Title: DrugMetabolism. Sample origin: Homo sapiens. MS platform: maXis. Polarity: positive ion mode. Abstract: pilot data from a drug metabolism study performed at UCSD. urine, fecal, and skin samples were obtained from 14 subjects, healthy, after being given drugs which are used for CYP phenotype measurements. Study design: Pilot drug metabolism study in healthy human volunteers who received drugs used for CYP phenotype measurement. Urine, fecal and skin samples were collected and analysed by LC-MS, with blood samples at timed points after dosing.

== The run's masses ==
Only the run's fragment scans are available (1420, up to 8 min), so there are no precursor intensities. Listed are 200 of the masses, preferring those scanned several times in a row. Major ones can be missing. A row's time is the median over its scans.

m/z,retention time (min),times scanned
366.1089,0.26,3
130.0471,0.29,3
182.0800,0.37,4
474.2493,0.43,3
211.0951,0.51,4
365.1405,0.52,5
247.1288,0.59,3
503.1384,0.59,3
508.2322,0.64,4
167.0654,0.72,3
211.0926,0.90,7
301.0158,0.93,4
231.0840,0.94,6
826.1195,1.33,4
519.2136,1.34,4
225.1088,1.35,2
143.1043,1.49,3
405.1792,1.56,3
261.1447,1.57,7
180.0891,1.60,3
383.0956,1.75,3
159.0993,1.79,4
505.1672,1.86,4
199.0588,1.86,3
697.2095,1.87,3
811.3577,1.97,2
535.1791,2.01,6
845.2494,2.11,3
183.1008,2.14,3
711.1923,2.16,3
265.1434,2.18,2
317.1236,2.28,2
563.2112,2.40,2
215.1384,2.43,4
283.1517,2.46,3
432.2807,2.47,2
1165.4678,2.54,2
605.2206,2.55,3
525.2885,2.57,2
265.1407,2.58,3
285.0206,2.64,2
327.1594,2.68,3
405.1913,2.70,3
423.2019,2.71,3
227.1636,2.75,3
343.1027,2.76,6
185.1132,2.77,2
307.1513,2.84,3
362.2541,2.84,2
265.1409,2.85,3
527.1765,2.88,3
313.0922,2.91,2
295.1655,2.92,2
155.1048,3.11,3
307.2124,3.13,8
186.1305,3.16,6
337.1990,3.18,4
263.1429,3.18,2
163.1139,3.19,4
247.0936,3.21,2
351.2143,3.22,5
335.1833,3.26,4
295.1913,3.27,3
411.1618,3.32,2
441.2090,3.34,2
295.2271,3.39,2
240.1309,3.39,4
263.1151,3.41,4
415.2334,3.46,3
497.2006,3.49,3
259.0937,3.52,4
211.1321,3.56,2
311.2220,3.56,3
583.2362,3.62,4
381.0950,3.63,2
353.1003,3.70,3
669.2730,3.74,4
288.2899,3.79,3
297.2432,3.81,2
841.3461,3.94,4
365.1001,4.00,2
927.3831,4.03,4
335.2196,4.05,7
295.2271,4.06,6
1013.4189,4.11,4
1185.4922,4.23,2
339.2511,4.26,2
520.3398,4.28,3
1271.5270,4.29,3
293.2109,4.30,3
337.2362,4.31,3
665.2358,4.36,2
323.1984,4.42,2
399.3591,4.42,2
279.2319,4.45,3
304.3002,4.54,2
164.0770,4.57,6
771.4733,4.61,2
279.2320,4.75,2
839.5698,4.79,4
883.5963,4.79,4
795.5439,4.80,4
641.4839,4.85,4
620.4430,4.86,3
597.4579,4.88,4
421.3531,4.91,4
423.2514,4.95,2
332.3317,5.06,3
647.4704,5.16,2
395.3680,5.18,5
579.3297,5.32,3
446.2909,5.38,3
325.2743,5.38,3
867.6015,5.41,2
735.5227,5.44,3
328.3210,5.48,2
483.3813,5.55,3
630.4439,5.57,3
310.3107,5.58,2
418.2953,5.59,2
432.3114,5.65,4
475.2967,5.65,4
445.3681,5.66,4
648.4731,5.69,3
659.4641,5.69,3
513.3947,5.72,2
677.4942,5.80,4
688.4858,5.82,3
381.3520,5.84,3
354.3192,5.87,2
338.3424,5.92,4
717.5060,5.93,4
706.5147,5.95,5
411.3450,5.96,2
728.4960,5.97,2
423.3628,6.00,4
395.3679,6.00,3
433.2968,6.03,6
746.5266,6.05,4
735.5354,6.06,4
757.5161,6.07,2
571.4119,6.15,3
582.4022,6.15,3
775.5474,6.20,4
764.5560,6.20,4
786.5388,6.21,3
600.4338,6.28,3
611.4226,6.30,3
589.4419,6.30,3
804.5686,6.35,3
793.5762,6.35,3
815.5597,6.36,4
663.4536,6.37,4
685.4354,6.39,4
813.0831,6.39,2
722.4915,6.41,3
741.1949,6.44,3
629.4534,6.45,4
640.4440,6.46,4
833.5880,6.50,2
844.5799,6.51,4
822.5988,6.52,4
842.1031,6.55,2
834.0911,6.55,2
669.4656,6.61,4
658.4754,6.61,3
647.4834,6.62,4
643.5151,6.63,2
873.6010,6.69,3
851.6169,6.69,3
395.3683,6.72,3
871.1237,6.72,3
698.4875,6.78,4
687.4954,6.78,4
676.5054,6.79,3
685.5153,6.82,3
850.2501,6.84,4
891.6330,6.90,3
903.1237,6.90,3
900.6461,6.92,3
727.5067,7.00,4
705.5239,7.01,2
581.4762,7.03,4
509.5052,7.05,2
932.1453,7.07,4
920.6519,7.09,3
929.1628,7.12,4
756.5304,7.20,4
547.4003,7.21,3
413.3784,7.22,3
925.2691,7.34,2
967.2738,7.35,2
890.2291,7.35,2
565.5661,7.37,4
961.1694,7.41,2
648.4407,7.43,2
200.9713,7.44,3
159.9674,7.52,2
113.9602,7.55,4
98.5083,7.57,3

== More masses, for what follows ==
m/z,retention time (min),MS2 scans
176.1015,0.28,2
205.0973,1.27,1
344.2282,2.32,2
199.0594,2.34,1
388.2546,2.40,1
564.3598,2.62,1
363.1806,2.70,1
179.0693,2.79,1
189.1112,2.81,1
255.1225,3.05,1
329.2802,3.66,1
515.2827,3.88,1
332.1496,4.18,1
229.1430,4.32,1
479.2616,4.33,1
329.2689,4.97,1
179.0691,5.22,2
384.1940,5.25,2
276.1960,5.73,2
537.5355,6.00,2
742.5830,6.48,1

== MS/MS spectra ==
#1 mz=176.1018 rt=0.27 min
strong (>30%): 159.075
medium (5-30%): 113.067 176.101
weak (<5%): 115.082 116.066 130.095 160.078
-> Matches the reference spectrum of Citrulline. Formula C6H13N3O3, ion [M+H]+, structure N(CCCC(N)C(=O)O)C(N)=O. Compound class: Carboxylic acids and derivatives.
Peak assignments: 176.101 = precursor; 159.075 = C6H11N2O3+ (NH3 lost)

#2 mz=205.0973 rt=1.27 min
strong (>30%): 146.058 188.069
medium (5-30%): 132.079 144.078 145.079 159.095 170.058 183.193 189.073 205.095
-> Likely Tryptophan, NC(Cc1c[nH]c2ccccc12)C(=O)O (C11H12N2O2, [M+H]+). Class: Indoles and derivatives. This scan alone may not settle the call.
Peak assignments: 205.095 = precursor; 188.069 = C11H10NO2+ (NH3 lost); 170.058 = C11H8NO+ (H2O + NH3 lost); 146.058 = C9H8NO+ (C2H5NO lost); 132.079 = C9H10N+ (*Cc1c[nH]c2ccccc12)
Ranked candidates for C11H12N2O2 [M+H]+: Tryptophan, NC(Cc1c[nH]c2ccccc12)C(=O)O 87%; not listed 13%

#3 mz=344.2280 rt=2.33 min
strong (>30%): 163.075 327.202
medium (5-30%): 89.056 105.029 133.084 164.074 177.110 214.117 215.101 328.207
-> Likely heptaethylene glycol, OCCOCCOCCOCCOCCOCCOCCO (C14H30O8, [M+NH4]+). Class: Organooxygen compounds.
Peak assignments: 327.202 = C14H31O8+ (NH3 lost); 177.110 = C8H17O4+ (*CCOCCOCCOCCO); 163.075 = C10H11O2+; 133.084 = C6H13O3+ (*CCOCCOCCO)
Ranked candidates for C14H30O8 [M+NH4]+: heptaethylene glycol, OCCOCCOCCOCCOCCOCCOCCO 89%; not listed 11%

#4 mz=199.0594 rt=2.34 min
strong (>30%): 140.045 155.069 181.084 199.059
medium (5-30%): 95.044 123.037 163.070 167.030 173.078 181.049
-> [M+H]+ of C9H10O5; a weak lead is Syringic acid, COc1cc(C(=O)O)cc(OC)c1O or something close to it. Class: Benzene and substituted derivatives.
Peak assignments: 199.059 = precursor; 181.049 = C9H9O4+ (H2O lost); 155.069 = C8H11O3+ (CO2 lost)
Ranked candidates for C9H10O5 [M+H]+: Syringic acid, COc1cc(C(=O)O)cc(OC)c1O 32%; 3-Hydroxy-4,5-dimethoxybenzoic acid, COc1cc(C(=O)O)cc(O)c1OC 20%; not listed 48%

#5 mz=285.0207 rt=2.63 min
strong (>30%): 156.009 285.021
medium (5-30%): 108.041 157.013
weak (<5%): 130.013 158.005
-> Best structure, with high confidence: Sulfachloropyridazine, Nc1ccc(S(=O)(=O)Nc2ccc(Cl)nn2)cc1 (C10H9ClN4O2S, [M+H]+). Class: Benzene and substituted derivatives.
Ranked candidates for C10H9ClN4O2S [M+H]+: Sulfachloropyridazine, Nc1ccc(S(=O)(=O)Nc2ccc(Cl)nn2)cc1 91%; Sulfaclozine, Nc1ccc(S(=O)(=O)Nc2cncc(Cl)n2)cc1 4%; not listed 5%

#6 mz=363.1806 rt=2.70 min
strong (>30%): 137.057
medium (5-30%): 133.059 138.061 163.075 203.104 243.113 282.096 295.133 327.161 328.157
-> Likely Secoisolariciresinol, COc1cc(CC(CO)C(CO)Cc2ccc(O)c(OC)c2)ccc1O (C20H26O6, [M+H]+). Class: Dibenzylbutane lignans.
Peak assignments: 327.161 = C20H23O4+ (2 H2O lost); 295.133 = C19H19O3+; 203.104 = C13H15O2+; 163.075 = C10H11O2+; 137.057 = C8H9O2+ (*Cc1ccc(O)c(OC)c1)
Ranked candidates for C20H26O6 [M+H]+: Secoisolariciresinol, COc1cc(CC(CO)C(CO)Cc2ccc(O)c(OC)c2)ccc1O 85%; not listed 15%

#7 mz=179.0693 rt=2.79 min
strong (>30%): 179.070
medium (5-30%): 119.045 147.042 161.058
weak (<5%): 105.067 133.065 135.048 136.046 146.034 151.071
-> Tentatively Coniferyl aldehyde, COc1cc(C=CC=O)ccc1O (C10H10O3, [M+H]+). This scan alone may not settle the call.
Peak assignments: 179.070 = precursor; 161.058 = C10H9O2+ (H2O lost); 147.042 = C9H7O2+ (CH4O lost); 133.065 = C9H9O+ (CH2O2 lost)
Ranked candidates for C10H10O3 [M+H]+: Coniferyl aldehyde, COc1cc(C=CC=O)ccc1O 67%; 3-(3-hydroxy-4-methoxyphenyl)prop-2-enal, COc1ccc(C=CC=O)cc1O 4%; not listed 29%

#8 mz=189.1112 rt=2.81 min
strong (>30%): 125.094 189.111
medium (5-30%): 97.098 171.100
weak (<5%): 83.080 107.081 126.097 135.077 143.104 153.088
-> [M+H]+ of Azelaic acid (C9H16O4); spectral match. O=C(O)CCCCCCCC(=O)O. Compound class: Lipids and lipid-like molecules / Fatty Acyls.
Peak assignments: 189.111 = precursor; 171.100 = C9H15O3+ (H2O lost)

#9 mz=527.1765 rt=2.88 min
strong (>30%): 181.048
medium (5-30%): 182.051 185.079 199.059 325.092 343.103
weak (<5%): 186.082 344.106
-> [M+H]+ of C24H30O13; a weak lead is COc1cc(C(=O)OCC2OC(Oc3cc(OC)c(OC)c(OC)c3)C(O)C(O)C2O)cc(OC)c1O or something close to it. Class: Tannins.
Peak assignments: 343.103 = C15H19O9+; 325.092 = C15H17O8+; 199.059 = C9H11O5+; 185.079 = C9H13O4+; 181.048 = C9H9O4+
Ranked candidates for C24H30O13 [M+H]+: COc1cc(C(=O)OCC2OC(Oc3cc(OC)c(OC)c(OC)c3)C(O)C(O)C2O)cc(OC)c1O 12%; COc1cc(OC)c(OC2OC(COC(=O)c3cc(OC)c(O)c(OC)c3)C(O)C(O)C2O)c(OC)c1 (in silico) 4%; not listed 84%

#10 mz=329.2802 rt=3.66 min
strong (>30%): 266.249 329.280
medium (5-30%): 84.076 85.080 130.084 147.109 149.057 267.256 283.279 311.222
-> [M+H]+ of C18H36N2O3; a weak lead is Lys-C12:0, CCCCCCCCCCCC(=O)NC(CCCCN)C(=O)O or something close to it.

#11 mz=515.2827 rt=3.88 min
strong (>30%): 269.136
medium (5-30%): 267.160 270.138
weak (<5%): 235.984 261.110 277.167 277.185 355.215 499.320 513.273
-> Likely dibutyl (s)-malate, CCCCOC(=O)CC(O)C(=O)OCCCC (C12H22O5, [2M+Na]+). Another ion of the same compound would help confirm this.
Peak assignments: 267.160 = C15H23O4+

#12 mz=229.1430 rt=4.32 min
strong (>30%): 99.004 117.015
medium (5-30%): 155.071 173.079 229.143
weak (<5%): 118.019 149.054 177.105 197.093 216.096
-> Likely Dibutyl maleate, CCCCOC(=O)C=CC(=O)OCCCC (C12H20O4, [M+H]+). Some main peaks are unassigned, so the spectrum may be mixed.

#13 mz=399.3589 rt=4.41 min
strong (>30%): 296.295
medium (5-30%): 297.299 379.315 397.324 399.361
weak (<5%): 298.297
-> Likely pendecamaine, CCCCCCCCCCCCCCCC(=O)NCCC[N+](C)(C)CC(=O)[O-] or a close isomer (C23H46N2O3, [M+H]+). Class: Carboxylic acids and derivatives.
Peak assignments: 399.361 = precursor; 296.295 = C19H38NO+

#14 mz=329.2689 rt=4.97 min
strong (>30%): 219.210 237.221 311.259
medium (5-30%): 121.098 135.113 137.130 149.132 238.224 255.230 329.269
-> Likely the lipid MG 16:1 (C19H36O4, [M+H]+).
Peak assignments: 329.269 = precursor; 311.259 = C19H35O3+ (H2O lost); 255.230 = C16H31O2+ (C3H6O2 lost); 237.221 = C16H29O+ (C3H8O3 lost); 219.210 = C16H27+; 149.132 = C11H17+

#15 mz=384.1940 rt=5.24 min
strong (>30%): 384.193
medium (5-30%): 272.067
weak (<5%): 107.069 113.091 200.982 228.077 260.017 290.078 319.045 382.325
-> Tentatively Octocrylene, CCCCC(CC)COC(=O)C(C#N)=C(c1ccccc1)c1ccccc1 (C24H27NO2, [M+Na]+). This scan alone may not settle the call.
Peak assignments: 384.193 = precursor; 272.067 = C16H11NNaO2+
Ranked candidates for C24H27NO2 [M+Na]+: Octocrylene, CCCCC(CC)COC(=O)C(C#N)=C(c1ccccc1)c1ccccc1 68%; octan-2-yl 2-cyano-3,3-diphenylprop-2-enoate, CCCCCCC(C)OC(=O)C(C#N)=C(c1ccccc1)c1ccccc1 4%; not listed 28%

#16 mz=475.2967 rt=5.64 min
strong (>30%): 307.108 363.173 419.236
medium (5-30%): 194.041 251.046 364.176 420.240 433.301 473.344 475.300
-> Tentatively bis(2,4-ditert-butylphenyl) hydrogen phosphate, CC(C)(C)c1ccc(OP(=O)(O)Oc2ccc(C(C)(C)C)cc2C(C)(C)C)c(C(C)(C)C)c1 (C28H43O4P, [M+H]+).
Peak assignments: 475.300 = precursor; 419.236 = C24H36O4P+ (C4H8 lost); 363.173 = C20H28O4P+; 307.108 = C16H20O4P+
Ranked candidates for C28H43O4P [M+H]+: bis(2,4-ditert-butylphenyl) hydrogen phosphate, CC(C)(C)c1ccc(OP(=O)(O)Oc2ccc(C(C)(C)C)cc2C(C)(C)C)c(C(C)(C)C)c1 55%; bis(3,5-ditert-butylphenyl) hydrogen phosphate, CC(C)(C)c1cc(OP(=O)(O)Oc2cc(C(C)(C)C)cc(C(C)(C)C)c2)cc(C(C)(C)C)c1 4%; not listed 41%

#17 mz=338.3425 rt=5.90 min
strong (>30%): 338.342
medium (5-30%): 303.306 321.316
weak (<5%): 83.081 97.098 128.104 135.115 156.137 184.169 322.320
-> Likely the lipid FA 22:1 amide (C22H43NO, [M+H]+).
Peak assignments: 338.342 = precursor; 321.316 = C22H41O+ (NH3 lost); 303.306 = C22H39+ (H2O + NH3 lost); 184.169 = C11H22NO+; 156.137 = C9H18NO+; 135.115 = C10H15+

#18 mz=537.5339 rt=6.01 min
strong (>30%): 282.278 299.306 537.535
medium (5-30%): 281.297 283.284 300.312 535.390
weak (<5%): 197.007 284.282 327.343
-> [M+H]+ of C34H68N2O2; a weak lead is N-[2-(hexadecanoylamino)ethyl]hexadecanamide, CCCCCCCCCCCCCCCC(=O)NCCNC(=O)CCCCCCCCCCCCCCC or something close to it. Class: Fatty Acyls.
Peak assignments: 537.535 = precursor; 299.306 = C18H39N2O+; 282.278 = C18H36NO+; 281.297 = C18H37N2+

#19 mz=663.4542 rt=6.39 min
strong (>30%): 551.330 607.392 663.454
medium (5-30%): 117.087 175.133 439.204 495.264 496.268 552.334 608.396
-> Putatively Tris(2,4-di-tert-butylphenyl)phosphate (C42H63O4P, [M+H]+): CC(C)(C)c1ccc(OP(=O)(Oc2ccc(C(C)(C)C)cc2C(C)(C)C)Oc2ccc(C(C)(C)C)cc2C(C)(C)C)c(C(C)(C)C)c1. (Organic acids and derivatives / Organic phosphoric acids and derivatives).
Peak assignments: 663.454 = precursor; 607.392 = C38H56O4P+ (C4H8 lost); 551.330 = C34H48O4P+; 495.264 = C30H40O4P+; 439.204 = C26H32O4P+

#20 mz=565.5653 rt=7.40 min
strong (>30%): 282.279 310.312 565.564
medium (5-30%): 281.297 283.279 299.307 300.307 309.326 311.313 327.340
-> Likely N-[2-(hexadecanoylamino)ethyl]octadecanamide, CCCCCCCCCCCCCCCCCC(=O)NCCNC(=O)CCCCCCCCCCCCCCC or a close isomer (C36H72N2O2, [M+H]+).
Peak assignments: 565.564 = precursor; 310.312 = C20H40NO+; 309.326 = C20H41N2+; 299.307 = C18H39N2O+; 282.279 = C18H36NO+

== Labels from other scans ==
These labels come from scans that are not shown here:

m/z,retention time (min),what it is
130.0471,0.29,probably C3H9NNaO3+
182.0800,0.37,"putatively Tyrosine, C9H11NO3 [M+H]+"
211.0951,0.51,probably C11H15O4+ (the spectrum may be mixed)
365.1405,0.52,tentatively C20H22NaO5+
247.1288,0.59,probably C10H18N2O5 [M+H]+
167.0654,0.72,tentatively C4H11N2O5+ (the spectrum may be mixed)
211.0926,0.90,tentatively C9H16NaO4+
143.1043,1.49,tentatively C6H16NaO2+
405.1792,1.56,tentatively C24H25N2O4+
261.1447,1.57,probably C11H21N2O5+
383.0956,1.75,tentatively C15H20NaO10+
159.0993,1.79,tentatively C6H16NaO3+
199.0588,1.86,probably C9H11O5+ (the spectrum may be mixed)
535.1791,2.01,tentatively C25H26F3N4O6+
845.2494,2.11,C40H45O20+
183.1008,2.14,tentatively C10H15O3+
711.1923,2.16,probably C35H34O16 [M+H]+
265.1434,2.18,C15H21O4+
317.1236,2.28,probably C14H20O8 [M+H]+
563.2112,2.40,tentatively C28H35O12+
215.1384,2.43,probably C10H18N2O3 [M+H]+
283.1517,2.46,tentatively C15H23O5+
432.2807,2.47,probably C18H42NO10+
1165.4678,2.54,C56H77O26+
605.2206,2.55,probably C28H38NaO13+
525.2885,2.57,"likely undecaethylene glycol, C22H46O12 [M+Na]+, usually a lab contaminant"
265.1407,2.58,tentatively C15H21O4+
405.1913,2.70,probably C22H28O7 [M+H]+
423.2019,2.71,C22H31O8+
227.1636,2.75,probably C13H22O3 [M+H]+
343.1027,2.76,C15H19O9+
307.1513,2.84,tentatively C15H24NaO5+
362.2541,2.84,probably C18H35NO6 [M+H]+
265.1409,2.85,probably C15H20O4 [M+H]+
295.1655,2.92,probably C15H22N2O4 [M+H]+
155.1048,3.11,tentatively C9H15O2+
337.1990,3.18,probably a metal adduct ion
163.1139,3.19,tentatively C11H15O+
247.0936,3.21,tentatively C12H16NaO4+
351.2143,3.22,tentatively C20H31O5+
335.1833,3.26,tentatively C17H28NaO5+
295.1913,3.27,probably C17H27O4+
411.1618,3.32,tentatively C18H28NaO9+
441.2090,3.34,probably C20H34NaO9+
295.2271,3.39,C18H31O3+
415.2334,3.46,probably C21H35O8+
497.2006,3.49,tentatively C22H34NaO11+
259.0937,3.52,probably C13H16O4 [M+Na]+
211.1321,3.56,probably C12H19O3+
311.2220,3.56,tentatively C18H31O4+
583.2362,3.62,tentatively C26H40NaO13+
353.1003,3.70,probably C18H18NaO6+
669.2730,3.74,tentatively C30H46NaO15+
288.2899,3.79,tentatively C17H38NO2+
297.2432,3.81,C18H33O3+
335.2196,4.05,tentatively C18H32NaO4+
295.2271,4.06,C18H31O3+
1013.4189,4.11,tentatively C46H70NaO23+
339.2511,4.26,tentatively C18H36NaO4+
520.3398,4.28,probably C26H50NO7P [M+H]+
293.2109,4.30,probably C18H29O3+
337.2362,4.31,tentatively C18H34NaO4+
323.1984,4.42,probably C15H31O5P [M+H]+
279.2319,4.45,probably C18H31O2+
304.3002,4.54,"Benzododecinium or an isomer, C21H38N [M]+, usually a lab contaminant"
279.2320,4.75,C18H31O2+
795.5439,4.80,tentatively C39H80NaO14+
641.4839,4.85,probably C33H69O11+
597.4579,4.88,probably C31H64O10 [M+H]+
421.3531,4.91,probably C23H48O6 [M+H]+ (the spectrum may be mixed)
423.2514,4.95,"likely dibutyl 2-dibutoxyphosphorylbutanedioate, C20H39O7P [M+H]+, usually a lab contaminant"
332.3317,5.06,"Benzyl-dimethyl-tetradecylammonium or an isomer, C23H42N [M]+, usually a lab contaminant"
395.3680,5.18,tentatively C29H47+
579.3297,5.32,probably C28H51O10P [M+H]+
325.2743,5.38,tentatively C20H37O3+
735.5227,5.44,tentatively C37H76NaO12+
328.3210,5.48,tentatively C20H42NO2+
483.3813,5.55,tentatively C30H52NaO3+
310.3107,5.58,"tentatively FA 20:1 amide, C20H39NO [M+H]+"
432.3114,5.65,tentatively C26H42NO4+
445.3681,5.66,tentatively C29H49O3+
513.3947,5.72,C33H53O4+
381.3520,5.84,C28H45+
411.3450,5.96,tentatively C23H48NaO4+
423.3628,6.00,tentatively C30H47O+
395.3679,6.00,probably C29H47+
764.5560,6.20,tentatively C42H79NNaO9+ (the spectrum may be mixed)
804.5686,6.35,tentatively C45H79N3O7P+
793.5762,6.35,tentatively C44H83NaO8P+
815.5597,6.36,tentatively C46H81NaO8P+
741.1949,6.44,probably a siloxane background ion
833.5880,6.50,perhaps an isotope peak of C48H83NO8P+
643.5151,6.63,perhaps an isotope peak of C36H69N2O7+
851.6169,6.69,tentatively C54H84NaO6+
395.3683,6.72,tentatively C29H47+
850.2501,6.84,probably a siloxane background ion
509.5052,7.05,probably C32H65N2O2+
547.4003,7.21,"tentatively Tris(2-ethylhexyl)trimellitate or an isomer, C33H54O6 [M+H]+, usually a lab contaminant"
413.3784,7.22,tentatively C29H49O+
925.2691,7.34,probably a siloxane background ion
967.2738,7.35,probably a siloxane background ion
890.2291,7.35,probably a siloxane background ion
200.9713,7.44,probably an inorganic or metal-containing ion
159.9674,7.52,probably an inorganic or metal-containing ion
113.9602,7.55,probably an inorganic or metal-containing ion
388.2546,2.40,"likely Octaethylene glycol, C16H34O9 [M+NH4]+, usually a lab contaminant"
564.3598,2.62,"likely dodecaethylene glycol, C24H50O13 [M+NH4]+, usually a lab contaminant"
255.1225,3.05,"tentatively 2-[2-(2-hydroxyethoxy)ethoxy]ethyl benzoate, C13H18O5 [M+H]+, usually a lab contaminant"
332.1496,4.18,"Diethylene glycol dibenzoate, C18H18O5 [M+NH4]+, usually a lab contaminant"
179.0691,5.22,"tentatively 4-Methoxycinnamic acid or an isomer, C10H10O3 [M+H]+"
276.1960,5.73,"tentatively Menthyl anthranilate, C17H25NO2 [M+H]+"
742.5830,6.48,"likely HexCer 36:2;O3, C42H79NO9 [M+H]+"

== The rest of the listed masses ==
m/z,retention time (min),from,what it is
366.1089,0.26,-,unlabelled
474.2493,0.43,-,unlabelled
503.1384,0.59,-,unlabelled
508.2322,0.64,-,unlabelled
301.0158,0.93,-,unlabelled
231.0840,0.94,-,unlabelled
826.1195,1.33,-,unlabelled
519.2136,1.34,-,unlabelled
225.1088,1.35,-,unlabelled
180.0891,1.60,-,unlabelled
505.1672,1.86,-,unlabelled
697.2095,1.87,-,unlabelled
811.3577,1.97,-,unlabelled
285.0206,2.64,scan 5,"Sulfachloropyridazine, C10H9ClN4O2S [M+H]+, often an added standard"
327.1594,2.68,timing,probably [M+H-2H2O]+ of the molecule that gives 363.1806 (likely Secoisolariciresinol)
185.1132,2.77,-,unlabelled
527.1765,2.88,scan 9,"tentatively COc1cc(C(=O)OCC2OC(Oc3cc(OC)c(OC)c(OC)c3)C(O)C(O)C2O)cc(OC)c1O or an isomer, C24H30O13 [M+H]+"
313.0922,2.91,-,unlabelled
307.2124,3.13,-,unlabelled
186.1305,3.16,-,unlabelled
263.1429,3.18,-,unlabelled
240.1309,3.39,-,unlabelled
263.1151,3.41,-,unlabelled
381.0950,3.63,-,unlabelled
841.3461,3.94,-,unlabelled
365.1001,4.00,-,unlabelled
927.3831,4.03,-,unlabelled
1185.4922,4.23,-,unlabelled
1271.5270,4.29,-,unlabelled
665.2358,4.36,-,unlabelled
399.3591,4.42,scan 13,"likely pendecamaine or an isomer, C23H46N2O3 [M+H]+, usually a lab contaminant"
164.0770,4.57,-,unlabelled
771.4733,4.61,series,"likely an ethoxylated polymer, one of a series with steps of C2H4O"
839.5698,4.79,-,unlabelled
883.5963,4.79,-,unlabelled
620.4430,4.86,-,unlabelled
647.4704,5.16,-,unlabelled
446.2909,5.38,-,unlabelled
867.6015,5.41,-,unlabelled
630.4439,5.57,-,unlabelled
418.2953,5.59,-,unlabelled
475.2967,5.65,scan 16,"tentatively bis(2,4-ditert-butylphenyl) hydrogen phosphate, C28H43O4P [M+H]+, usually a lab contaminant"
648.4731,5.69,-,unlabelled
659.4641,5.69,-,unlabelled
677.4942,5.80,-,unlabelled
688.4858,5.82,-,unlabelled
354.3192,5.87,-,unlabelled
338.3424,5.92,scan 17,"likely FA 22:1 amide, C22H43NO [M+H]+, usually a lab contaminant"
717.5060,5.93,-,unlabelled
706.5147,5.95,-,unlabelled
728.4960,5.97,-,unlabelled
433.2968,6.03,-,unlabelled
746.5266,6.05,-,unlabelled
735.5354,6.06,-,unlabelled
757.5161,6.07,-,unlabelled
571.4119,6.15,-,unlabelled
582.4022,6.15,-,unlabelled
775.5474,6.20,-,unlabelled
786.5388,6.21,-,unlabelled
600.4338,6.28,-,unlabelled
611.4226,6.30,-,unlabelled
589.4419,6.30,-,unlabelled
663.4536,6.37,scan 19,"putatively Tris(2,4-di-tert-butylphenyl)phosphate, C42H63O4P [M+H]+, usually a lab contaminant"
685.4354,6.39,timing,"probably [M+Na]+ of the molecule that gives 663.4536 (putatively Tris(2,4-di-tert-butylphenyl)phosphate), usually a lab contaminant"
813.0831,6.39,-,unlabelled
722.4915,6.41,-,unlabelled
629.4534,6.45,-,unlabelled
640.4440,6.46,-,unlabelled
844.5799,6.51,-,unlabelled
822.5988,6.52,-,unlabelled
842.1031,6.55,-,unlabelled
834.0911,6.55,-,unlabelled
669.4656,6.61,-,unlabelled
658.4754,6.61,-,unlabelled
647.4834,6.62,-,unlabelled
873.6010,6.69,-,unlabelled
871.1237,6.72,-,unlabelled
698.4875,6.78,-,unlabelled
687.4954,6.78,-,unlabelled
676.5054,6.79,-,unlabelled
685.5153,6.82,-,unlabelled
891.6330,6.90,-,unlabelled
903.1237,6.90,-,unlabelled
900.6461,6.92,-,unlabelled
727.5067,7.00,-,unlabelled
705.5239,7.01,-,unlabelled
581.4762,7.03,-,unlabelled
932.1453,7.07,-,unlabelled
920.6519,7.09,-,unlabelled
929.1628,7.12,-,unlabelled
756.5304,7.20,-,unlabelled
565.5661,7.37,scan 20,"likely N-[2-(hexadecanoylamino)ethyl]octadecanamide or an isomer, C36H72N2O2 [M+H]+, usually a lab contaminant"
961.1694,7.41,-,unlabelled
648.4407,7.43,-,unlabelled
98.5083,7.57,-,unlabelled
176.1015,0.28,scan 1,"putatively Citrulline, C6H13N3O3 [M+H]+"
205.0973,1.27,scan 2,"likely Tryptophan, C11H12N2O2 [M+H]+"
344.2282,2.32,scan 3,"likely heptaethylene glycol, C14H30O8 [M+NH4]+, usually a lab contaminant"
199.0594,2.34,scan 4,"tentatively Syringic acid or an isomer, C9H10O5 [M+H]+"
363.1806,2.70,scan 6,"likely Secoisolariciresinol, C20H26O6 [M+H]+"
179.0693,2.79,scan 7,"tentatively Coniferyl aldehyde, C10H10O3 [M+H]+"
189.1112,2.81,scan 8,"putatively Azelaic acid, C9H16O4 [M+H]+"
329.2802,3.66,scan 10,"tentatively Lys-C12:0 or an isomer, C18H36N2O3 [M+H]+"
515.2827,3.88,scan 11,"likely dibutyl (s)-malate, C12H22O5 [2M+Na]+, usually a lab contaminant"
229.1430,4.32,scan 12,"likely Dibutyl maleate, C12H20O4 [M+H]+ (the spectrum may be mixed), usually a lab contaminant"
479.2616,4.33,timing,"probably [2M+Na]+ of the molecule that gives 229.1430 (likely Dibutyl maleate), usually a lab contaminant"
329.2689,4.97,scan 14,"likely MG 16:1, C19H36O4 [M+H]+"
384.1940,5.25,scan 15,"tentatively Octocrylene, C24H27NO2 [M+Na]+, usually a lab contaminant"
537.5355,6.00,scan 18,"tentatively N-[2-(hexadecanoylamino)ethyl]hexadecanamide or an isomer, C34H68N2O2 [M+H]+, usually a lab contaminant"

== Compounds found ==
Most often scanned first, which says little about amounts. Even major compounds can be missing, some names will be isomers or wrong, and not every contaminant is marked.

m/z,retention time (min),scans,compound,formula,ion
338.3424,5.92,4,"likely FA 22:1 amide, usually a lab contaminant",C22H43NO,[M+H]+
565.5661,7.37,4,"likely N-[2-(hexadecanoylamino)ethyl]octadecanamide or an isomer, usually a lab contaminant",C36H72N2O2,[M+H]+
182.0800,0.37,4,putatively Tyrosine,C9H11NO3,[M+H]+
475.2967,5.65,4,"tentatively bis(2,4-ditert-butylphenyl) hydrogen phosphate, usually a lab contaminant",C28H43O4P,[M+H]+
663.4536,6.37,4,"putatively Tris(2,4-di-tert-butylphenyl)phosphate, usually a lab contaminant",C42H63O4P,[M+H]+
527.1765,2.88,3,tentatively COc1cc(C(=O)OCC2OC(Oc3cc(OC)c(OC)c(OC)c3)C(O)C(O)C2O)cc(OC)c1O or an isomer,C24H30O13,[M+H]+
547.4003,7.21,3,"tentatively Tris(2-ethylhexyl)trimellitate or an isomer, usually a lab contaminant",C33H54O6,[M+H]+
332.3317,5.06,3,"Benzyl-dimethyl-tetradecylammonium or an isomer, usually a lab contaminant",C23H42N,[M]+
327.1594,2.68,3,likely Secoisolariciresinol,C20H26O6,probably [M+H-2H2O]+
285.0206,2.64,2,"Sulfachloropyridazine, often an added standard",C10H9ClN4O2S,[M+H]+
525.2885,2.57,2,"likely undecaethylene glycol, usually a lab contaminant",C22H46O12,[M+Na]+
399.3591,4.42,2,"likely pendecamaine or an isomer, usually a lab contaminant",C23H46N2O3,[M+H]+
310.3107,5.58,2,tentatively FA 20:1 amide,C20H39NO,[M+H]+
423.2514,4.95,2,"likely dibutyl 2-dibutoxyphosphorylbutanedioate, usually a lab contaminant",C20H39O7P,[M+H]+
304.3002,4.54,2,"Benzododecinium or an isomer, usually a lab contaminant",C21H38N,[M]+
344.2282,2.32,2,"likely heptaethylene glycol, usually a lab contaminant",C14H30O8,[M+NH4]+
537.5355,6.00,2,"tentatively N-[2-(hexadecanoylamino)ethyl]hexadecanamide or an isomer, usually a lab contaminant",C34H68N2O2,[M+H]+
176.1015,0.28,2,putatively Citrulline,C6H13N3O3,[M+H]+
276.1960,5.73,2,tentatively Menthyl anthranilate,C17H25NO2,[M+H]+
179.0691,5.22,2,tentatively 4-Methoxycinnamic acid or an isomer,C10H10O3,[M+H]+
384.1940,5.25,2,"tentatively Octocrylene, usually a lab contaminant",C24H27NO2,[M+Na]+
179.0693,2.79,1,tentatively Coniferyl aldehyde,C10H10O3,[M+H]+
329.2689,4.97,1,likely MG 16:1,C19H36O4,[M+H]+
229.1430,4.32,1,"likely Dibutyl maleate (the spectrum may be mixed), usually a lab contaminant",C12H20O4,[M+H]+
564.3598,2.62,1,"likely dodecaethylene glycol, usually a lab contaminant",C24H50O13,[M+NH4]+
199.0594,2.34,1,tentatively Syringic acid or an isomer,C9H10O5,[M+H]+
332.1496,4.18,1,"Diethylene glycol dibenzoate, usually a lab contaminant",C18H18O5,[M+NH4]+
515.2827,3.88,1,"likely dibutyl (s)-malate, usually a lab contaminant",C12H22O5,[2M+Na]+
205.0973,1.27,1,likely Tryptophan,C11H12N2O2,[M+H]+
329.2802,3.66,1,tentatively Lys-C12:0 or an isomer,C18H36N2O3,[M+H]+
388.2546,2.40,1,"likely Octaethylene glycol, usually a lab contaminant",C16H34O9,[M+NH4]+
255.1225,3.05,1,"tentatively 2-[2-(2-hydroxyethoxy)ethoxy]ethyl benzoate, usually a lab contaminant",C13H18O5,[M+H]+
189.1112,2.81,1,putatively Azelaic acid,C9H16O4,[M+H]+
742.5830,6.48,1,likely HexCer 36:2;O3,C42H79NO9,[M+H]+